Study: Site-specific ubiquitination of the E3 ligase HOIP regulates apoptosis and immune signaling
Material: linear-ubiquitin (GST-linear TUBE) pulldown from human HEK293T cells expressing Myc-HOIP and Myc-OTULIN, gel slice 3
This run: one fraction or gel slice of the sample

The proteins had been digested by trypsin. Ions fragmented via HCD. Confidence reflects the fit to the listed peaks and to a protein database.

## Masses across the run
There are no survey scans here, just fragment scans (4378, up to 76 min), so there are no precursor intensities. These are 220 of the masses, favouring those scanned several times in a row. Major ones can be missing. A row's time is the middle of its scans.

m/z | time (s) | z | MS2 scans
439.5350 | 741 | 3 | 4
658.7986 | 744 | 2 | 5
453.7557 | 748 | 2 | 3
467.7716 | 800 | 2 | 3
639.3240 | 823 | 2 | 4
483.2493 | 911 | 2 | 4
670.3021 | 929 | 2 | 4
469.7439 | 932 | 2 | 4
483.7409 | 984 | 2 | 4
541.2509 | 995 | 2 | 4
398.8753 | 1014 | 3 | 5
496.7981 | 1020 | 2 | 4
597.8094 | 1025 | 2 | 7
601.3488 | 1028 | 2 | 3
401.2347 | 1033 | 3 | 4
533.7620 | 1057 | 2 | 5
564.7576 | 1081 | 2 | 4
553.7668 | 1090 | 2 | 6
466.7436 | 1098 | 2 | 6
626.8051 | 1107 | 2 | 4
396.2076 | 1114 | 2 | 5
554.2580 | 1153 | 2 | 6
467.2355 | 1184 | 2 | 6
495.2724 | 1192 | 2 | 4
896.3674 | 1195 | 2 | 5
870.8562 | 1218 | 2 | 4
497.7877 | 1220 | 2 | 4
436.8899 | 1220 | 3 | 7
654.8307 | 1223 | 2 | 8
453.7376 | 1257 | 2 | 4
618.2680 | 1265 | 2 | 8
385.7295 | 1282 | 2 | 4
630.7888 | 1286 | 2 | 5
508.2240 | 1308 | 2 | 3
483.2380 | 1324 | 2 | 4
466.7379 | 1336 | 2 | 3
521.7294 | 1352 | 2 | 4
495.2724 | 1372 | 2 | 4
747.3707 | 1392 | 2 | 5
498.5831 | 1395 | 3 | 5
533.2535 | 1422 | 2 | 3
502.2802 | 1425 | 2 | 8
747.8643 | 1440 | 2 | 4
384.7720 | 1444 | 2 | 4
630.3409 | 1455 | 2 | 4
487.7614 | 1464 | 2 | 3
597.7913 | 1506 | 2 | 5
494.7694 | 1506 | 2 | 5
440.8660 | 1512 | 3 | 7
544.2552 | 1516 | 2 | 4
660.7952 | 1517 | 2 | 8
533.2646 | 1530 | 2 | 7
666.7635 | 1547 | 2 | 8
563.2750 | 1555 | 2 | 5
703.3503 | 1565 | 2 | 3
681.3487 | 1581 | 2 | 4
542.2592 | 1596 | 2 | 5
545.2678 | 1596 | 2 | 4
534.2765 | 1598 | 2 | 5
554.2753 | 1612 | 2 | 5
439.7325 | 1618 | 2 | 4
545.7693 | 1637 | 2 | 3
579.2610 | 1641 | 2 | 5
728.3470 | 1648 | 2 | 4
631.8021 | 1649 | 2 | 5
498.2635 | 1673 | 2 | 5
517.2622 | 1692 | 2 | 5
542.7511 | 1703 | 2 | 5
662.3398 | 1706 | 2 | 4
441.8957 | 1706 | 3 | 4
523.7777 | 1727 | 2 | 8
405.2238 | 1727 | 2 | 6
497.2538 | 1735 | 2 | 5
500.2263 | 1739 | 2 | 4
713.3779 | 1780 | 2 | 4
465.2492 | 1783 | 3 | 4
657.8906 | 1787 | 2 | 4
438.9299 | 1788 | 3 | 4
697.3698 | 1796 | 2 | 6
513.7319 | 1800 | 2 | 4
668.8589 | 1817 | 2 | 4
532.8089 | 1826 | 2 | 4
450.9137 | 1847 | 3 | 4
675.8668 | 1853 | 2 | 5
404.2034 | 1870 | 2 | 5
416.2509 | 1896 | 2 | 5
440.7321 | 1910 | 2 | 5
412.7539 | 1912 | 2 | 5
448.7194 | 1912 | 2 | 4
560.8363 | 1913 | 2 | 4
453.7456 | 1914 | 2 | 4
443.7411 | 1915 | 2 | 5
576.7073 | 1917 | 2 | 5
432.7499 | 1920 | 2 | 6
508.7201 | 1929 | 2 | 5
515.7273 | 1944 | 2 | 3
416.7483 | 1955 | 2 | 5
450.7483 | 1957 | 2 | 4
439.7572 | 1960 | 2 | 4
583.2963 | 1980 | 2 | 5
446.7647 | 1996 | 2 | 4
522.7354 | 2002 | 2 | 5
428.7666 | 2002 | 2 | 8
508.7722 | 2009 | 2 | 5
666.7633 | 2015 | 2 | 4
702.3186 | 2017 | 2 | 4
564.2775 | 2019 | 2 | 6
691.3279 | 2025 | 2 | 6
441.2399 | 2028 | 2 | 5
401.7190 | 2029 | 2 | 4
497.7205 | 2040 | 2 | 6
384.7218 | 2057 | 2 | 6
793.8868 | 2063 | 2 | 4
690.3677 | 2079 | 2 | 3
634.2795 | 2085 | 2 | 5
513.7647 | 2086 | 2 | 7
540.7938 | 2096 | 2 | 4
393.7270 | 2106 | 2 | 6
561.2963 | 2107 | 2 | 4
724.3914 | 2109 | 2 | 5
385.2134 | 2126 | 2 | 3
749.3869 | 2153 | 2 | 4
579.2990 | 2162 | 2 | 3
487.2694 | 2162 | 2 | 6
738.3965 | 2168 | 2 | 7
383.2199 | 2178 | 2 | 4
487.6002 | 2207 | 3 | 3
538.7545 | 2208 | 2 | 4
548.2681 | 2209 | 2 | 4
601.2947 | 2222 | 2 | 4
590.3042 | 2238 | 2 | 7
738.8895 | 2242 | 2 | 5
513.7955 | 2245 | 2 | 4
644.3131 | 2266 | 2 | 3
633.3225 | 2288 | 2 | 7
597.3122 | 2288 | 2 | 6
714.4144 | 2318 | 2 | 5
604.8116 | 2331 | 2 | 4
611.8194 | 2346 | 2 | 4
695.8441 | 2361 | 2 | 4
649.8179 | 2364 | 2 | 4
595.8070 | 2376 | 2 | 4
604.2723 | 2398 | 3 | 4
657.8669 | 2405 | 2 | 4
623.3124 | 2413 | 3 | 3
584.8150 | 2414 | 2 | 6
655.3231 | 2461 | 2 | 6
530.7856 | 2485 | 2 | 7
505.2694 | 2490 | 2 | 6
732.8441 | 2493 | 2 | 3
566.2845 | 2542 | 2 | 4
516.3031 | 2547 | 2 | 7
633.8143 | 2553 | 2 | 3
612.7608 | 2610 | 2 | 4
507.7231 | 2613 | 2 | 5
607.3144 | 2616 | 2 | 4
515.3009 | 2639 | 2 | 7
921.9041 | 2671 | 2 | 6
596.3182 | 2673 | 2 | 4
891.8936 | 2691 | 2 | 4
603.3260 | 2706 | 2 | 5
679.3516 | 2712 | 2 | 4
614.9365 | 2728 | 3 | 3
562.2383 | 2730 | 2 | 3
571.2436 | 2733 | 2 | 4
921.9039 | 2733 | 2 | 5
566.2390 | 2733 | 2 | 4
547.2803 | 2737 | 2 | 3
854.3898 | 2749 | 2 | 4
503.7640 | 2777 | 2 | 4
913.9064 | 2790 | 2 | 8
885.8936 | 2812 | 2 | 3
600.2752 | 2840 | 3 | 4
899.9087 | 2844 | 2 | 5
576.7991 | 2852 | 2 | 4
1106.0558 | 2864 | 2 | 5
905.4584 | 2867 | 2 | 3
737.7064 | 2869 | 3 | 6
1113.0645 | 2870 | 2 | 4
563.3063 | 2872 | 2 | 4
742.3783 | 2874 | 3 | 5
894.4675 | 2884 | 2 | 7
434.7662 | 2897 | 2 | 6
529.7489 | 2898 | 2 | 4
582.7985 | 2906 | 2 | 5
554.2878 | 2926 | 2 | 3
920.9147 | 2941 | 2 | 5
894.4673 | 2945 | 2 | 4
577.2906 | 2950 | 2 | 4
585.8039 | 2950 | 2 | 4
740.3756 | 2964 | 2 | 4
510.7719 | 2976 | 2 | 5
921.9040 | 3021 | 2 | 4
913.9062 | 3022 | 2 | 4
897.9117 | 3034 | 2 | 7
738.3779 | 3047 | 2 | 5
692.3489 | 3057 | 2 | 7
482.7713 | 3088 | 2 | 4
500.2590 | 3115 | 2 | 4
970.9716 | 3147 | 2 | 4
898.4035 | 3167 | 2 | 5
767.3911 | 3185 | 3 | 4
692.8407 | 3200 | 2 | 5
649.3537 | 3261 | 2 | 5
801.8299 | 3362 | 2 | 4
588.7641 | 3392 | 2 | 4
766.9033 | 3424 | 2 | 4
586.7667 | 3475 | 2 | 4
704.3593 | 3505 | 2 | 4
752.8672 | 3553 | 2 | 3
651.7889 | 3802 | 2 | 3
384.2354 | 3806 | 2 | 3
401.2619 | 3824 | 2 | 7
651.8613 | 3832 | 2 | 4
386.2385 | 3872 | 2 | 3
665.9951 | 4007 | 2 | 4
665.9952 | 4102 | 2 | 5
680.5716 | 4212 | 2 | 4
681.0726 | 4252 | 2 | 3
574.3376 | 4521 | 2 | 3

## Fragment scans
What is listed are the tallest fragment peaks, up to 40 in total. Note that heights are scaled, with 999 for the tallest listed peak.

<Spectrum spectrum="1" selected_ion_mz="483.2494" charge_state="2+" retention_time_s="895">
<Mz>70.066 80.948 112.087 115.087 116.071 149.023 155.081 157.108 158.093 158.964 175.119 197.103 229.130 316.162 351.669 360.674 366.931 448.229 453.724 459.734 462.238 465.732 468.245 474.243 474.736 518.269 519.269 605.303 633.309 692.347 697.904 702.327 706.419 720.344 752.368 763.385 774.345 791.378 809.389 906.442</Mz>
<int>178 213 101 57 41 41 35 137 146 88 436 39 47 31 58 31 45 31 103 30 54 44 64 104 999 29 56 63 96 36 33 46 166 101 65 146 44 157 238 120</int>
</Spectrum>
Peptide call: RGFSANSAR
Confidence: very high, 99%
Next best: none close
What each peak is:
* 175.119 = y1
* 518.269 = y5
* 605.303 = y6
* 752.368 = y7
* 809.389 = y8
* 448.229 = b4
* 519.269 = b5
* 633.309 = b6
* 720.344 = b7
* 360.674 = b7²⁺
* 791.378 = b8
* 157.108 = y1-H2O
* 158.093 = y1-NH3
* 229.130 = y2-NH3
* 316.162 = y3-NH3
* 197.103 = b2-NH3
* 702.327 = b7-H2O
* 351.669 = b7-H2O²⁺
* 774.345 = b8-NH3
* 692.347 = a7
* 763.385 = a8
* 474.243 = prec-H2O²⁺
* 474.736 = prec-NH3²⁺
* 112.087 = immonium R-NH3

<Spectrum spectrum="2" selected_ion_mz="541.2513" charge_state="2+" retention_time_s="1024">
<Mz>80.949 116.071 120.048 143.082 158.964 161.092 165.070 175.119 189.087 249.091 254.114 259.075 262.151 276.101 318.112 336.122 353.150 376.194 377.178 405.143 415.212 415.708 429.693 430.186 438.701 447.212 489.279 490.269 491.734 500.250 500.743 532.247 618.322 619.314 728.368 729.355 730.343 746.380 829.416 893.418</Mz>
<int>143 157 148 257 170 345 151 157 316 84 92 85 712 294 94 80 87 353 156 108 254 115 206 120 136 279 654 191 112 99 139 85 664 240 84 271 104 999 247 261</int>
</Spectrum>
Peptide call: STM(ox)QELNSR
Confidence: very high, 99%
Next best: none close
What each peak is:
* 175.119 = y1
* 262.151 = y2
* 376.194 = y3
* 489.279 = y4
* 618.322 = y5
* 746.380 = y6
* 893.418 = y7
* 447.212 = y7²⁺
* 189.087 = b2
* 336.122 = b3
* 728.368 = y6-H2O
* 729.355 = y6-NH3
* 829.416 = y7-CH4SO
* 415.212 = y7-CH4SO²⁺
* 438.701 = y7-NH3²⁺
* 318.112 = b3-H2O
* 161.092 = a2
* 532.247 = prec-H2O²⁺
* 249.091 = internal TM(ox)
* 276.101 = internal M(ox)Q
* 405.143 = internal M(ox)QE

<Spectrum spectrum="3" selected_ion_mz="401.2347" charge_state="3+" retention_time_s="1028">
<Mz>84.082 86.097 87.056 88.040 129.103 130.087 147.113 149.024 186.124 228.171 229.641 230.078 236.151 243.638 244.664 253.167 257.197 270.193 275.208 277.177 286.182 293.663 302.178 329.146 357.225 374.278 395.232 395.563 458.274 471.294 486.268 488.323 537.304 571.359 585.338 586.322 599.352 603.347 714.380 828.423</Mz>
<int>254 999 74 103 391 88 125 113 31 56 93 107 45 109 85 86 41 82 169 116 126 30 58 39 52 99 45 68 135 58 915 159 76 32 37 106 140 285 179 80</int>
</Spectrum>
Peptide call: LRSEIDNVKK
Confidence: very high, 99%
Next best: none close
What each peak is:
* 147.113 = y1
* 275.208 = y2
* 374.278 = y3
* 488.323 = y4
* 244.664 = y4²⁺
* 603.347 = y5
* 302.178 = y5²⁺
* 270.193 = b2
* 357.225 = b3
* 486.268 = b4
* 243.638 = b4²⁺
* 599.352 = b5
* 714.380 = b6
* 828.423 = b7
* 129.103 = y1-H2O
* 130.087 = y1-NH3
* 257.197 = y2-H2O
* 471.294 = y4-NH3
* 236.151 = y4-NH3²⁺
* 585.338 = y5-H2O
* 586.322 = y5-NH3
* 293.663 = y5-NH3²⁺
* 253.167 = b2-NH3
* 458.274 = a4
* 571.359 = a5
* 395.232 = prec-H2O³⁺
* 395.563 = prec-NH3³⁺
* 228.171 = internal VK
* 230.078 = internal DN
* 329.146 = internal DNV
* 84.082 = immonium K-NH3
* 86.097 = immonium L/I
* 87.056 = immonium N
* 88.040 = immonium D

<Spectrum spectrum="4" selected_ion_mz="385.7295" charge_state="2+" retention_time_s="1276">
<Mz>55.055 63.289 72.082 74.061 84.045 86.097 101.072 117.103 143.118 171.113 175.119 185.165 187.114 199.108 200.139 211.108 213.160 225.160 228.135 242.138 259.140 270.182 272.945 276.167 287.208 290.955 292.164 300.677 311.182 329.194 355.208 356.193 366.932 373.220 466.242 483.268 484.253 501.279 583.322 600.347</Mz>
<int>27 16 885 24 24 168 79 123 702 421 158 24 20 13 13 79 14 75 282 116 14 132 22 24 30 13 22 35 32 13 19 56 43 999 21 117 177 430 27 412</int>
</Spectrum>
Peptide call: GLVQPTR
Confidence: very high, 99%
Next best: none close
What each peak is:
* 175.119 = y1
* 276.167 = y2
* 373.220 = y3
* 501.279 = y4
* 600.347 = y5
* 300.677 = y5²⁺
* 171.113 = b2
* 270.182 = b3
* 259.140 = y2-NH3
* 355.208 = y3-H2O
* 356.193 = y3-NH3
* 483.268 = y4-H2O
* 484.253 = y4-NH3
* 242.138 = y4-H2O²⁺
* 583.322 = y5-NH3
* 292.164 = y5-NH3²⁺
* 143.118 = a2
* 185.165 = internal LV-CO
* 199.108 = internal PT
* 200.139 = internal VQ-CO
* 213.160 = internal LV
* 228.135 = internal VQ
* 72.082 = immonium V
* 74.061 = immonium T
* 84.045 = immonium Q-NH3
* 86.097 = immonium L/I
* 101.072 = immonium Q

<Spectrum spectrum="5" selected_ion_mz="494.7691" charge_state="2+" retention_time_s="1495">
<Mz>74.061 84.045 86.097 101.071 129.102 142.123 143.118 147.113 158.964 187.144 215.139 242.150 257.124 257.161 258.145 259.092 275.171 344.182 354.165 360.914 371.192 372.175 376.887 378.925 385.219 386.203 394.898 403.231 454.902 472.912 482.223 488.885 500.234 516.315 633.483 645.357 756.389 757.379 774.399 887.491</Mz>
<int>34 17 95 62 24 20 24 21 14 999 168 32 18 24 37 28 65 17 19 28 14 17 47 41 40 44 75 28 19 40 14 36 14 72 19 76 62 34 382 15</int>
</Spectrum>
Peptide call: TIEELQQK
Confidence: very high, 99%
Next best: none close
What each peak is:
* 147.113 = y1
* 275.171 = y2
* 403.231 = y3
* 516.315 = y4
* 645.357 = y5
* 774.399 = y6
* 887.491 = y7
* 215.139 = b2
* 344.182 = b3
* 129.102 = y1-H2O
* 257.161 = y2-H2O
* 258.145 = y2-NH3
* 385.219 = y3-H2O
* 386.203 = y3-NH3
* 756.389 = y6-H2O
* 757.379 = y6-NH3
* 74.061 = a1
* 187.144 = a2
* 242.150 = internal LQ
* 257.124 = internal QQ
* 259.092 = internal EE
* 354.165 = internal IEE-H2O
* 371.192 = internal ELQ
* 372.175 = internal IEE
* 500.234 = internal EELQ
* 84.045 = immonium E-H2O
* 86.097 = immonium L/I
* 101.071 = immonium Q

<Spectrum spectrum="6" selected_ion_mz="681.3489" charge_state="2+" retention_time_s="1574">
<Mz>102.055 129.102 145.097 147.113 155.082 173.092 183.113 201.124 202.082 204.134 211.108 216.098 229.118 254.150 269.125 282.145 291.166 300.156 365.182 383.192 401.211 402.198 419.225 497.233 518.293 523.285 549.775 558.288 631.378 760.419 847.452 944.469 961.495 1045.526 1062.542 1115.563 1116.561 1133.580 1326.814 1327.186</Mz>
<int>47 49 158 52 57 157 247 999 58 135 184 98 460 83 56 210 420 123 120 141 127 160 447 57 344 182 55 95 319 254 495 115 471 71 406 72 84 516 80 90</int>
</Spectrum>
Peptide call: EVATNSELVQSGK
Confidence: very high, 99%
Next best: none close
What each peak is:
* 147.113 = y1
* 204.134 = y2
* 291.166 = y3
* 419.225 = y4
* 518.293 = y5
* 631.378 = y6
* 760.419 = y7
* 847.452 = y8
* 961.495 = y9
* 1062.542 = y10
* 1133.580 = y11
* 229.118 = b2
* 300.156 = b3
* 129.102 = y1-H2O
* 401.211 = y4-H2O
* 402.198 = y4-NH3
* 944.469 = y9-NH3
* 1045.526 = y10-NH3
* 1115.563 = y11-H2O
* 1116.561 = y11-NH3
* 558.288 = y11-H2O²⁺
* 211.108 = b2-H2O
* 282.145 = b3-H2O
* 383.192 = b4-H2O
* 497.233 = b5-H2O
* 102.055 = a1
* 201.124 = a2
* 145.097 = internal AT-CO
* 155.082 = internal AT-H2O
* 173.092 = internal AT
* 202.082 = internal NS
* 216.098 = internal TN

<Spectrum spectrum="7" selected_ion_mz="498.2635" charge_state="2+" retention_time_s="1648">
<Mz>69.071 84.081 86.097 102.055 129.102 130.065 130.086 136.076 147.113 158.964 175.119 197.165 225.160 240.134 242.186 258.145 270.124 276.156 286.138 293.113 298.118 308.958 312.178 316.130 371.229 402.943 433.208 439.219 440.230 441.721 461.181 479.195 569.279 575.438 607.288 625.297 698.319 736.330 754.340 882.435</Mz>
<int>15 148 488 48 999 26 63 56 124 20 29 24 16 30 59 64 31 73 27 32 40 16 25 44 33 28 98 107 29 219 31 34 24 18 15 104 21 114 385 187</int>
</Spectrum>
Peptide call: IKEWYEK
Confidence: very high, 99%
Next best: none close
What each peak is:
* 147.113 = y1
* 276.156 = y2
* 439.219 = y3
* 625.297 = y4
* 754.340 = y5
* 882.435 = y6
* 441.721 = y6²⁺
* 242.186 = b2
* 371.229 = b3
* 129.102 = y1-H2O
* 130.086 = y1-NH3
* 258.145 = y2-H2O
* 607.288 = y4-H2O
* 736.330 = y5-H2O
* 433.208 = y6-NH3²⁺
* 225.160 = b2-NH3
* 293.113 = internal YE
* 298.118 = internal EW-H2O
* 316.130 = internal EW
* 461.181 = internal EWY-H2O
* 479.195 = internal EWY
* 84.081 = immonium K-NH3
* 86.097 = immonium L/I
* 102.055 = immonium E
* 136.076 = immonium Y

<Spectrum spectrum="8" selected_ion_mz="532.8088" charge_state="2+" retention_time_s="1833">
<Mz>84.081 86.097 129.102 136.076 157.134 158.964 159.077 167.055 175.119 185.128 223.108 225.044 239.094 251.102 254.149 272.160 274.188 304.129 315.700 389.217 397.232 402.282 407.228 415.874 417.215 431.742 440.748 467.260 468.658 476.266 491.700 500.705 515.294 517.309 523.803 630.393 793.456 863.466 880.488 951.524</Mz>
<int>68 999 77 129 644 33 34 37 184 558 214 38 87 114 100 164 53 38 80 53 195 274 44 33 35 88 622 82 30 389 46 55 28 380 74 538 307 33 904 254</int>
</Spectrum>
Peptide call: LASYLDKVR
Confidence: very high, 99%
Next best: none close
What each peak is:
* 175.119 = y1
* 274.188 = y2
* 402.282 = y3
* 517.309 = y4
* 630.393 = y5
* 315.700 = y5²⁺
* 793.456 = y6
* 397.232 = y6²⁺
* 880.488 = y7
* 440.748 = y7²⁺
* 951.524 = y8
* 476.266 = y8²⁺
* 185.128 = b2
* 272.160 = b3
* 863.466 = y7-NH3
* 431.742 = y7-H2O²⁺
* 467.260 = y8-H2O²⁺
* 254.149 = b3-H2O
* 417.215 = b4-H2O
* 157.134 = a2
* 523.803 = prec-H2O²⁺
* 159.077 = internal AS
* 223.108 = internal SY-CO
* 251.102 = internal SY
* 84.081 = immonium K-NH3
* 86.097 = immonium L/I
* 136.076 = immonium Y

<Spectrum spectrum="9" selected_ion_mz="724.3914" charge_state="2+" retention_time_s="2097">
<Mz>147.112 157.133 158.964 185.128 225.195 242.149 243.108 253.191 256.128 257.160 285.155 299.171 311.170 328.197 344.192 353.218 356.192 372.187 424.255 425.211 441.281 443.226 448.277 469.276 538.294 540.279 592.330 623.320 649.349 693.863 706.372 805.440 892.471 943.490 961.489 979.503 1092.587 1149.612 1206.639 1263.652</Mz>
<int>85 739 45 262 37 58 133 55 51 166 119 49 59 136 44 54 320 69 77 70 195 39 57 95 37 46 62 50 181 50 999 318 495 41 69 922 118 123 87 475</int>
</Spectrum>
Peptide call: AIGGGLSSVGGGSSTIK
Confidence: very high, 99%
Next best: none close
What each peak is:
* 147.112 = y1
* 448.277 = y4
* 592.330 = y6
* 649.349 = y7
* 706.372 = y8
* 805.440 = y9
* 892.471 = y10
* 979.503 = y11
* 1092.587 = y12
* 1149.612 = y13
* 1206.639 = y14
* 1263.652 = y15
* 185.128 = b2
* 242.149 = b3
* 299.171 = b4
* 356.192 = b5
* 469.276 = b6
* 961.489 = y11-H2O
* 623.320 = y15-H2O²⁺
* 538.294 = b7-H2O
* 157.133 = a2
* 328.197 = a5
* 441.281 = a6
* 285.155 = internal IGGG

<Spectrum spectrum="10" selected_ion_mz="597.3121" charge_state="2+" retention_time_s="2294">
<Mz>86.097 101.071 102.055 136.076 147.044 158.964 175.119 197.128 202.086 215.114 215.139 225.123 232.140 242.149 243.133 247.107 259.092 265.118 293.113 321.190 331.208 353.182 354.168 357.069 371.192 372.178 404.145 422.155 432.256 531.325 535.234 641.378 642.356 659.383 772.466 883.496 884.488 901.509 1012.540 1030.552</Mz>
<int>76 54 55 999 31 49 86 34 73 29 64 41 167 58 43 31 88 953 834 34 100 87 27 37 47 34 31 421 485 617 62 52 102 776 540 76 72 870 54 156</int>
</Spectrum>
Peptide call: YEELQVTVGR
Confidence: very high, 99%
Next best: none close
What each peak is:
* 175.119 = y1
* 232.140 = y2
* 331.208 = y3
* 432.256 = y4
* 531.325 = y5
* 659.383 = y6
* 772.466 = y7
* 901.509 = y8
* 1030.552 = y9
* 293.113 = b2
* 422.155 = b3
* 535.234 = b4
* 215.114 = y2-NH3
* 641.378 = y6-H2O
* 642.356 = y6-NH3
* 321.190 = y6-H2O²⁺
* 883.496 = y8-H2O
* 884.488 = y8-NH3
* 1012.540 = y9-H2O
* 404.145 = b3-H2O
* 265.118 = a2
* 215.139 = internal EL-CO
* 225.123 = internal EL-H2O
* 242.149 = internal LQ
* 243.133 = internal EL
* 259.092 = internal EE
* 353.182 = internal ELQ-H2O
* 354.168 = internal EEL-H2O
* 371.192 = internal ELQ
* 372.178 = internal EEL
* 86.097 = immonium L/I
* 101.071 = immonium Q
* 102.055 = immonium E
* 136.076 = immonium Y

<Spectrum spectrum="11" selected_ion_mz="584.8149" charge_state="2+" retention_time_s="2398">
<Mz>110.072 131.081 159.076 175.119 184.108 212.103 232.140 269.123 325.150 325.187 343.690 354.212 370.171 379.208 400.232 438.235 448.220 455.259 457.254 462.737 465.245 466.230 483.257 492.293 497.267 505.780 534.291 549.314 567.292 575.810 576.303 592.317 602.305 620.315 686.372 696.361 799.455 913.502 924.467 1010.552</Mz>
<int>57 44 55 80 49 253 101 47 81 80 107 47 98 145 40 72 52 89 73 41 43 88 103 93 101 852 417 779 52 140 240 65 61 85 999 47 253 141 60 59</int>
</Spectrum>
Peptide call: TGPNLHGLFGR
Confidence: very high, 99%
Next best: none close
What each peak is:
* 175.119 = y1
* 232.140 = y2
* 379.208 = y3
* 492.293 = y4
* 549.314 = y5
* 686.372 = y6
* 343.690 = y6²⁺
* 799.455 = y7
* 400.232 = y7²⁺
* 913.502 = y8
* 457.254 = y8²⁺
* 1010.552 = y9
* 505.780 = y9²⁺
* 534.291 = y10²⁺
* 159.076 = b2
* 370.171 = b4
* 483.257 = b5
* 620.315 = b6
* 497.267 = y9-NH3²⁺
* 465.245 = b5-H2O
* 466.230 = b5-NH3
* 602.305 = b6-H2O
* 131.081 = a2
* 455.259 = a5
* 592.317 = a6
* 575.810 = prec-H2O²⁺
* 576.303 = prec-NH3²⁺
* 184.108 = internal PN-CO
* 212.103 = internal PN
* 269.123 = internal GPN
* 325.187 = internal PNL
* 110.072 = immonium H

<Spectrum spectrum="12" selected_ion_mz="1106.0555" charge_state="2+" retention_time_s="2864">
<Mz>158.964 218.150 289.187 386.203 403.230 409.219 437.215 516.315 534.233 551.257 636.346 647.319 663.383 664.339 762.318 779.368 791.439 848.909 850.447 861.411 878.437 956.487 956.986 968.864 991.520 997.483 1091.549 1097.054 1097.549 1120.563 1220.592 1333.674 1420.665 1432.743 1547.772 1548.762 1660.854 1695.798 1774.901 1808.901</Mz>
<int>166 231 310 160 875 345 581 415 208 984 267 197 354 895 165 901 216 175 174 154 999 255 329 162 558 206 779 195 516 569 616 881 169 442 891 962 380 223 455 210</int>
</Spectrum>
Peptide call: LGEHNIDVLEGNEQFINAAK
Confidence: very high, 99%
Next best: none close
What each peak is:
* 218.150 = y2
* 289.187 = y3
* 403.230 = y4
* 516.315 = y5
* 663.383 = y6
* 791.439 = y7
* 1091.549 = y10
* 1220.592 = y11
* 1333.674 = y12
* 1432.743 = y13
* 1547.772 = y14
* 1660.854 = y15
* 1774.901 = y16
* 956.487 = y17²⁺
* 437.215 = b4
* 551.257 = b5
* 664.339 = b6
* 779.368 = b7
* 878.437 = b8
* 991.520 = b9
* 1120.563 = b10
* 1420.665 = b13
* 1695.798 = b15
* 997.483 = b18²⁺
* 386.203 = y4-NH3
* 534.233 = b5-NH3
* 647.319 = b6-NH3
* 861.411 = b8-NH3
* 409.219 = a4
* 636.346 = a6
* 850.447 = a8
* 1097.054 = prec-H2O²⁺
* 1097.549 = prec-NH3²⁺
* 956.986 = y17²⁺ M+1

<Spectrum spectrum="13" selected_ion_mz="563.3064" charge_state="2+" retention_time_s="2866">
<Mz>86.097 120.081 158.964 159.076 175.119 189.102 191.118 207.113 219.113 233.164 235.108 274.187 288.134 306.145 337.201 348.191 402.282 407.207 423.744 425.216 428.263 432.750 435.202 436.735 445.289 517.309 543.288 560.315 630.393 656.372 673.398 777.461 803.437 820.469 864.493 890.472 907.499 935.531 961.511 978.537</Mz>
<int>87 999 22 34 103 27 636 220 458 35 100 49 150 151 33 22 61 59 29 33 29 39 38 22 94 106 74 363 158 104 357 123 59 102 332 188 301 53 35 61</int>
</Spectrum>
Peptide call: FANYIDKVR
Confidence: very high, 99%
Next best: none close
What each peak is:
* 175.119 = y1
* 274.187 = y2
* 402.282 = y3
* 517.309 = y4
* 630.393 = y5
* 907.499 = y7
* 978.537 = y8
* 219.113 = b2
* 890.472 = y7-NH3
* 961.511 = y8-NH3
* 191.118 = a2
* 86.097 = immonium L/I
* 120.081 = immonium F

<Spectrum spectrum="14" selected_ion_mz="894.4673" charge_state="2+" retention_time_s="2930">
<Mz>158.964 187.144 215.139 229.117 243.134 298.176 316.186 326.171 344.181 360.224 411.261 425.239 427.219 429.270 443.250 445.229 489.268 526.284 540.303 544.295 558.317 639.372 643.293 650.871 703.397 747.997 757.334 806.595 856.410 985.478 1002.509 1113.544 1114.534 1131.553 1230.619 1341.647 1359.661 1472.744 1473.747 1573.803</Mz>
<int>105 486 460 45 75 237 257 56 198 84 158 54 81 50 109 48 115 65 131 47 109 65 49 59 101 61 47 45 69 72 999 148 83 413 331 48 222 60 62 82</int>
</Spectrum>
Peptide call: TITLEVEPSDTIENVK
Confidence: very high, 99%
Next best: none close
What each peak is:
* 360.224 = y3
* 489.268 = y4
* 703.397 = y6
* 1002.509 = y9
* 1131.553 = y10
* 1230.619 = y11
* 1359.661 = y12
* 1472.744 = y13
* 1573.803 = y14
* 215.139 = b2
* 316.186 = b3
* 429.270 = b4
* 558.317 = b5
* 985.478 = y9-NH3
* 1113.544 = y10-H2O
* 1114.534 = y10-NH3
* 1341.647 = y12-H2O
* 298.176 = b3-H2O
* 411.261 = b4-H2O
* 540.303 = b5-H2O
* 639.372 = b6-H2O
* 187.144 = a2
* 229.117 = internal EV
* 243.134 = internal LE
* 326.171 = internal VEP
* 344.181 = internal TLE
* 443.250 = internal TLEV
* 643.293 = internal PSDTIE
* 1473.747 = y13 M+1

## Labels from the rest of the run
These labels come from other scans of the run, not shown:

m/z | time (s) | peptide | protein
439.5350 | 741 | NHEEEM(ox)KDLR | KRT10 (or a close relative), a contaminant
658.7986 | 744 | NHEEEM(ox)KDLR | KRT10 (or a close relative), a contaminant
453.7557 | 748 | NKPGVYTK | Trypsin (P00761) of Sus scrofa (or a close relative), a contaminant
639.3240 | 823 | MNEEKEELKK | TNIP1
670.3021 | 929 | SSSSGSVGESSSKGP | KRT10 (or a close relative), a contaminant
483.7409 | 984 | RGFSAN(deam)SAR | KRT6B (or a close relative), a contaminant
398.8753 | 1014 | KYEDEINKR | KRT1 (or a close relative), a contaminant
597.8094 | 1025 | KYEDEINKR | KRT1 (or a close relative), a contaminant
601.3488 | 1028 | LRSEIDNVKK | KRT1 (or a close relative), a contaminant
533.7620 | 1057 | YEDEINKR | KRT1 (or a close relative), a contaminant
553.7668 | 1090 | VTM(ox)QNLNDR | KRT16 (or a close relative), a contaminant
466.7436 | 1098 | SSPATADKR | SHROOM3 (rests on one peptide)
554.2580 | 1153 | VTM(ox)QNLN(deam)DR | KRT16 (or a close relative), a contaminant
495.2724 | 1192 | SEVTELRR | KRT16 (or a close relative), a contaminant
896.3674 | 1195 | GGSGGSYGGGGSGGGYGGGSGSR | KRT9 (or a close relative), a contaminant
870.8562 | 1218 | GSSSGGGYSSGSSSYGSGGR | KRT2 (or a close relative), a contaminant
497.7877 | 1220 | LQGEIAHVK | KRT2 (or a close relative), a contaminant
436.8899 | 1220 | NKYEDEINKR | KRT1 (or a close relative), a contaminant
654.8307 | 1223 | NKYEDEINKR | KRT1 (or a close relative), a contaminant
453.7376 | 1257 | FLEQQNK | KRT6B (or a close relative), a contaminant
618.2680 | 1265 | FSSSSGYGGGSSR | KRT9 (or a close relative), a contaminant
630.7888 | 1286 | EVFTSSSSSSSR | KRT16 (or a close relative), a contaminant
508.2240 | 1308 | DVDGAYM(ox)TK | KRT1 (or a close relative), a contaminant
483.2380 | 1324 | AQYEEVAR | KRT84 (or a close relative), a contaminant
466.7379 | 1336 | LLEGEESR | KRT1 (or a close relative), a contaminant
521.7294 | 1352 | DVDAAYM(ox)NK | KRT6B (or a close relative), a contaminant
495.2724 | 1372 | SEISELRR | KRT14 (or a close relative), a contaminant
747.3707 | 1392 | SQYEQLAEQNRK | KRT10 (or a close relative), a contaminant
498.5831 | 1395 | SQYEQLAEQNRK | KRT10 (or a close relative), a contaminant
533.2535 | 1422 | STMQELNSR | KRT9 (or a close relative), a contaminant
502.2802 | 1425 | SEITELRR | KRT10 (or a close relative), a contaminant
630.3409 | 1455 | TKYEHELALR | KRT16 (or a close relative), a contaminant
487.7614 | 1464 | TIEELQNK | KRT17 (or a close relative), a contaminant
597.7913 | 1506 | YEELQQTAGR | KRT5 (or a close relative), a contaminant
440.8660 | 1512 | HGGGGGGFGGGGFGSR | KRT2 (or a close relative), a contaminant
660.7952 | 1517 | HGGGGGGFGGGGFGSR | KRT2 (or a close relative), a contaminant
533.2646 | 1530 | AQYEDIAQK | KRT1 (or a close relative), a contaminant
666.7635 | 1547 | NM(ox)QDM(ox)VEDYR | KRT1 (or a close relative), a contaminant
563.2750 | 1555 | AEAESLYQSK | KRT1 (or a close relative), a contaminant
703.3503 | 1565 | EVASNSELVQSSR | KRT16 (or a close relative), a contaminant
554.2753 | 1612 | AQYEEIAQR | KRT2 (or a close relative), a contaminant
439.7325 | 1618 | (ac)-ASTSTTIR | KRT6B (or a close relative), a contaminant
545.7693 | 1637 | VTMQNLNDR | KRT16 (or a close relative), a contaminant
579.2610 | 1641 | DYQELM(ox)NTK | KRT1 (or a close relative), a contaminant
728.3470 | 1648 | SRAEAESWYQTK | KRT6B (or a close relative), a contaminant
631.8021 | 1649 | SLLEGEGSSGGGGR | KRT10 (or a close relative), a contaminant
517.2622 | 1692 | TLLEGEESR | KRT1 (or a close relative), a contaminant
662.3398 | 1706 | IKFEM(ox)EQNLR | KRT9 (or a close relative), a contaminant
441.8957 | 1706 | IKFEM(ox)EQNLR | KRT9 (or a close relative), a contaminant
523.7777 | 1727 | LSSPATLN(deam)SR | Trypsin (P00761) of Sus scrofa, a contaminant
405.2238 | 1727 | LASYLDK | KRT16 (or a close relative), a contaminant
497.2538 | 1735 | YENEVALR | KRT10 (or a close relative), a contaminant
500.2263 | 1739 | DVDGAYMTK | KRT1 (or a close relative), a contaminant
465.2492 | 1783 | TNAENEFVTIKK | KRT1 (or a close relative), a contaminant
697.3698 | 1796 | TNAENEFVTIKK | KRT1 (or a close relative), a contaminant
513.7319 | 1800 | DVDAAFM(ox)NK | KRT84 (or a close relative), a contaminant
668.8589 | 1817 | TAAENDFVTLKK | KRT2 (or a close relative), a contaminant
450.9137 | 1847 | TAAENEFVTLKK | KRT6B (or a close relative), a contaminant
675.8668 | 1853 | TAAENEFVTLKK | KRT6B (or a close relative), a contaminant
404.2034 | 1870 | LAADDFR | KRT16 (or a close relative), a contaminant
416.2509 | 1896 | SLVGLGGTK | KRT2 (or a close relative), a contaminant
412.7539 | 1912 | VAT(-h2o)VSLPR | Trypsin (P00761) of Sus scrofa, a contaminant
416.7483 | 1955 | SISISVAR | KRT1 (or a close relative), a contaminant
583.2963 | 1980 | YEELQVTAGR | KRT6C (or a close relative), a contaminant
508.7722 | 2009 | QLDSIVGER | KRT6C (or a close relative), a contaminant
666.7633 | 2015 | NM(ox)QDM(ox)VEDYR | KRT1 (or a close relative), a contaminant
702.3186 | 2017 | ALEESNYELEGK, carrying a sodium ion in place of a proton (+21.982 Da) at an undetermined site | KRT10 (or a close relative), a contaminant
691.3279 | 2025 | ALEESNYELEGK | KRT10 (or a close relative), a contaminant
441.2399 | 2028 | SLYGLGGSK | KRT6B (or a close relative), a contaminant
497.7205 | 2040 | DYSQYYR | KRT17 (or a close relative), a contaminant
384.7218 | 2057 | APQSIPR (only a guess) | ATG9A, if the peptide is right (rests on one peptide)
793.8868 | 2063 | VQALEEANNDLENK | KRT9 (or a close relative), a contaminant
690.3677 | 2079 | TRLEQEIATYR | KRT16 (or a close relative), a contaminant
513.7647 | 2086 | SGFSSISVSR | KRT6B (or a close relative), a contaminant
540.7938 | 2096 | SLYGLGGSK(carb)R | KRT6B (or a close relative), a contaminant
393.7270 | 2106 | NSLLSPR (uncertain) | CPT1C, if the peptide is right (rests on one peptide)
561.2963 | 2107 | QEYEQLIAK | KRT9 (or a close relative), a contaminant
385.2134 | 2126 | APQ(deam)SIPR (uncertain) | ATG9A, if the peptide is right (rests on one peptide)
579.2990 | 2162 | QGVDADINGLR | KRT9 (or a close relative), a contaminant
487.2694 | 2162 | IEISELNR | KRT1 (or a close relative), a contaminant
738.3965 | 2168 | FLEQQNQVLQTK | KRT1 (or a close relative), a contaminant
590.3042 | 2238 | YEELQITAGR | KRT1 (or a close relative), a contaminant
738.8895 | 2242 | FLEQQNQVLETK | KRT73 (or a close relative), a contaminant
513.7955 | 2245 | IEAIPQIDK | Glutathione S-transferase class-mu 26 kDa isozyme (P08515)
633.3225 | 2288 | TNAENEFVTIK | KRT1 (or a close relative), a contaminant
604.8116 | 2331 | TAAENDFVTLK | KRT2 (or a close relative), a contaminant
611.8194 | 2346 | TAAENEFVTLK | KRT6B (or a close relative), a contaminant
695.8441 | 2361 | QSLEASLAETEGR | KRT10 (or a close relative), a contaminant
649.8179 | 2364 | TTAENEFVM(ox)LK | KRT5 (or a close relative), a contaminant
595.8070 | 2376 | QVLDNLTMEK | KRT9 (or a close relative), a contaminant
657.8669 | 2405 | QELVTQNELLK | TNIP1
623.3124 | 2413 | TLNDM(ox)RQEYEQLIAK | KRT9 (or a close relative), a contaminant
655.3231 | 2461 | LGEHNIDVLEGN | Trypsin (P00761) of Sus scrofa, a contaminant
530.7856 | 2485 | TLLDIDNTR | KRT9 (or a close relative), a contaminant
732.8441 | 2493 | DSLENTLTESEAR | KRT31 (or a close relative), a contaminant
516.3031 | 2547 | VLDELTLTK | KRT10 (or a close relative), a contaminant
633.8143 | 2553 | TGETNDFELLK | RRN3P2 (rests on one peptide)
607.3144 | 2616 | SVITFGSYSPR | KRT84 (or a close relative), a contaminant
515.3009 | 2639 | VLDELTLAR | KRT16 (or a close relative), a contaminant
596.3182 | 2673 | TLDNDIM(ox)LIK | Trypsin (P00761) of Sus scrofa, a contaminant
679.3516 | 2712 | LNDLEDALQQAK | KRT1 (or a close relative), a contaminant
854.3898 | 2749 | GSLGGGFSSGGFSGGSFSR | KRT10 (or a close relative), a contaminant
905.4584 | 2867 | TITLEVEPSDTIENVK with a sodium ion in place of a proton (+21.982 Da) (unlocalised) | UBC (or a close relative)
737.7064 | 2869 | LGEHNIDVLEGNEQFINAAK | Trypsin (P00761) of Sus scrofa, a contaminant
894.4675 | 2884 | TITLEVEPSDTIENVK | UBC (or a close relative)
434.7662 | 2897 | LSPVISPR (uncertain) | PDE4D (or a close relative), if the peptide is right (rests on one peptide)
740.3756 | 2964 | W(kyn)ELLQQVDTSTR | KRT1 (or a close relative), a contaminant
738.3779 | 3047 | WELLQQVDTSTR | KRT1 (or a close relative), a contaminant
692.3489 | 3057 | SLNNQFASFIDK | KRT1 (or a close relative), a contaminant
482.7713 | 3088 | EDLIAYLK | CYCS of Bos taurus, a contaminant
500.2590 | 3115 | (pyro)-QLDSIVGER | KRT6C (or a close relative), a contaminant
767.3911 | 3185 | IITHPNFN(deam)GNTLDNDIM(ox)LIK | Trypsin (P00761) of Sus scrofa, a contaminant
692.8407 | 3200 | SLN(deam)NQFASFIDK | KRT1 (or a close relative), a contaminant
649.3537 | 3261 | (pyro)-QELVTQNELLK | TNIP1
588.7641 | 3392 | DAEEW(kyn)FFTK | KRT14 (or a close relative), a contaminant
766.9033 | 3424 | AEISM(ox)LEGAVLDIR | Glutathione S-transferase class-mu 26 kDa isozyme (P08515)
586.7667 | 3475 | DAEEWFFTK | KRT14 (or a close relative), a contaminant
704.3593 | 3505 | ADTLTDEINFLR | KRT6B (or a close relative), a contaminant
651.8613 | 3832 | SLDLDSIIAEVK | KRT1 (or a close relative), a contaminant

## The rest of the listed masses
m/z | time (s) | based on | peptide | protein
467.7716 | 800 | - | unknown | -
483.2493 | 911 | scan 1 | RGFSANSAR | KRT6B (or a close relative), a contaminant
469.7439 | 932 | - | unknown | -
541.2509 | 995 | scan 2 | STM(ox)QELNSR | KRT9 (or a close relative), a contaminant
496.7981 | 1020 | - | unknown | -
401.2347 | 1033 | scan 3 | LRSEIDNVKK | KRT1 (or a close relative), a contaminant
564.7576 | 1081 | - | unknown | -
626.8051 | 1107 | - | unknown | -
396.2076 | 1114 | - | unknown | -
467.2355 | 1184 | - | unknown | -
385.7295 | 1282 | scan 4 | GLVQPTR | Glutathione S-transferase class-mu 26 kDa isozyme (P08515)
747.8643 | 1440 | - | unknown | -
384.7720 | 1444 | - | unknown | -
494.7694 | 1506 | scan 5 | TIEELQQK | KRT31 (or a close relative), a contaminant
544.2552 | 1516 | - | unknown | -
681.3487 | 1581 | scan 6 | EVATNSELVQSGK | KRT14 (or a close relative), a contaminant
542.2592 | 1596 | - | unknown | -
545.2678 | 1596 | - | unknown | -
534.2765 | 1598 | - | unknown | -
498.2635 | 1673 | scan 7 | IKEWYEK | KRT10 (or a close relative), a contaminant
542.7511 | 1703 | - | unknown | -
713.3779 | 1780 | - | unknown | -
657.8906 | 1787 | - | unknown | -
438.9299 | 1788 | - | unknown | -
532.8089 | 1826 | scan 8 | LASYLDKVR | KRT16 (or a close relative), a contaminant
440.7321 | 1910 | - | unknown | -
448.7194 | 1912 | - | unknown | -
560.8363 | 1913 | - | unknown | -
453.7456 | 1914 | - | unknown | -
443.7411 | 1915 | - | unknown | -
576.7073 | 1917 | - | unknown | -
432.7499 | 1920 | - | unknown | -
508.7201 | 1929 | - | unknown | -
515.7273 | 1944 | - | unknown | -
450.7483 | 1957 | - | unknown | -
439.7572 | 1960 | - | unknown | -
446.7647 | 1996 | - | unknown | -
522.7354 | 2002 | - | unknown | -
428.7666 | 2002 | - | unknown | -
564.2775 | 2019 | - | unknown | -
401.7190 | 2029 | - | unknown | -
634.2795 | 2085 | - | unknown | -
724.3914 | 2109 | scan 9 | AIGGGLSSVGGGSSTIK | KRT6C (or a close relative), a contaminant
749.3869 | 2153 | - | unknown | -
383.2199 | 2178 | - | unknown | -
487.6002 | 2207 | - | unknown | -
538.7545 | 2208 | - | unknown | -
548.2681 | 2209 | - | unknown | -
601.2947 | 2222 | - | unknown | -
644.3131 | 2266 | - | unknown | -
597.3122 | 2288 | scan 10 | YEELQVTVGR | KRT2 (or a close relative), a contaminant
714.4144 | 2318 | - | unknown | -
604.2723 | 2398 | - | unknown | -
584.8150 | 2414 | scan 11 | TGPNLHGLFGR | CYCS of Bos taurus, a contaminant
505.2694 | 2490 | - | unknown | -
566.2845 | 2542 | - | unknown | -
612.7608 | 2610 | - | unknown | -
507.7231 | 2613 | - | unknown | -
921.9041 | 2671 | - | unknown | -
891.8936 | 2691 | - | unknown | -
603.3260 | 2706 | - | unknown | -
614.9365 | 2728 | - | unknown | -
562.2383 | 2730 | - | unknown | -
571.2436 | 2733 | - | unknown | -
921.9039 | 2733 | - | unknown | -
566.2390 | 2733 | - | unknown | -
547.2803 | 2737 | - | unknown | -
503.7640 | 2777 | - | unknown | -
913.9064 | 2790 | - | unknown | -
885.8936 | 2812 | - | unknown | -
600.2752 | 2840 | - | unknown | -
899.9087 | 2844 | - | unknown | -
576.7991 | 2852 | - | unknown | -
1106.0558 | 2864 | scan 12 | LGEHNIDVLEGNEQFINAAK | Trypsin (P00761) of Sus scrofa, a contaminant
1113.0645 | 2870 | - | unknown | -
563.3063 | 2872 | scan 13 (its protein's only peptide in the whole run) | FANYIDKVR | VIM (rests on one peptide)
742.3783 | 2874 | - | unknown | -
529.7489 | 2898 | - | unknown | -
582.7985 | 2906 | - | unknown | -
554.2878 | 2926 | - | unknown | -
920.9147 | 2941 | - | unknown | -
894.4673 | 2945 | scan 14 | TITLEVEPSDTIENVK | UBC (or a close relative)
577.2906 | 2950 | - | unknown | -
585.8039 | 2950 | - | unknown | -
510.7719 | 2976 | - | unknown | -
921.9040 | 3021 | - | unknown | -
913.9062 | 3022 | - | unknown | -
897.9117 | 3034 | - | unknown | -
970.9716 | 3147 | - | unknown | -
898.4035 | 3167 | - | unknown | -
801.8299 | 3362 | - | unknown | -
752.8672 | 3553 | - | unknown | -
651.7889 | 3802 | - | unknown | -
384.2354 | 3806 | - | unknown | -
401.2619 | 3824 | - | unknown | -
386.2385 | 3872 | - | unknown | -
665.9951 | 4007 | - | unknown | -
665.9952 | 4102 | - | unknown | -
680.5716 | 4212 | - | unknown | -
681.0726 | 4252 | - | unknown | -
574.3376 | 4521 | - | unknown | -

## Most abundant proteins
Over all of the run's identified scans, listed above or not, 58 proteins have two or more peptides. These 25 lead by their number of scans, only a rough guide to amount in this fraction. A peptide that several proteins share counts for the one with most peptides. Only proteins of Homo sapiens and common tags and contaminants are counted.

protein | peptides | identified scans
Trypsin (P00761, Sus scrofa), a common contaminant | 13 | 349
Keratin, type II cytoskeletal 1 (KRT1, P04264), a common contaminant | 49 | 296
Keratin, type I cytoskeletal 10 (KRT10, P13645), a common contaminant | 29 | 176
Keratin, type I cytoskeletal 16 (KRT16, P08779), a common contaminant | 40 | 167
Keratin, type II cytoskeletal 2 epidermal (KRT2, P35908), a common contaminant | 40 | 155
Keratin, type II cytoskeletal 6B (KRT6B, P04259), a common contaminant | 37 | 152
Keratin, type I cytoskeletal 9 (KRT9, P35527), a common contaminant | 22 | 129
Polyubiquitin-C (UBC, P0CG48) (or a close relative) | 7 | 73
Keratin, type II cytoskeletal 5 (KRT5, P13647), a common contaminant | 23 | 55
Desmoplakin (DSP, P15924) | 43 | 50
Keratin, type I cytoskeletal 14 (KRT14, P02533), a common contaminant | 15 | 50
TNFAIP3-interacting protein 1 (TNIP1, Q15025) | 4 | 40
Keratin, type II cuticular Hb4 (KRT84, Q9NSB2), a common contaminant | 17 | 37
Clathrin heavy chain 1 (CLTC, Q00610) | 21 | 30
Keratin, type I cuticular Ha1 (KRT31, Q15323), a common contaminant | 15 | 30
Glutathione S-transferase class-mu 26 kDa isozyme (P08515, Schistosoma japonicum) | 9 | 30
Bifunctional glutamate/proline--tRNA ligase (EPRS1, P07814) | 16 | 25
Keratin, type II cytoskeletal 6C (KRT6C, P48668) (or a close relative), a common contaminant | 4 | 24
Keratin, type I cytoskeletal 17 (KRT17, Q04695), a common contaminant | 10 | 23
Hornerin (HRNR, Q86YZ3), a common contaminant | 10 | 23
E3 ubiquitin-protein ligase RNF31 (RNF31, Q96EP0) | 15 | 22
Cytochrome c (CYCS, P62894, Bos taurus), a common contaminant | 6 | 20
Junction plakoglobin (JUP, P14923) | 15 | 19
Keratin, type II cytoskeletal 1b (KRT77, Q7Z794), a common contaminant | 9 | 15
Keratin, type II cuticular Hb6 (KRT86, O43790) (or a close relative), a common contaminant | 8 | 12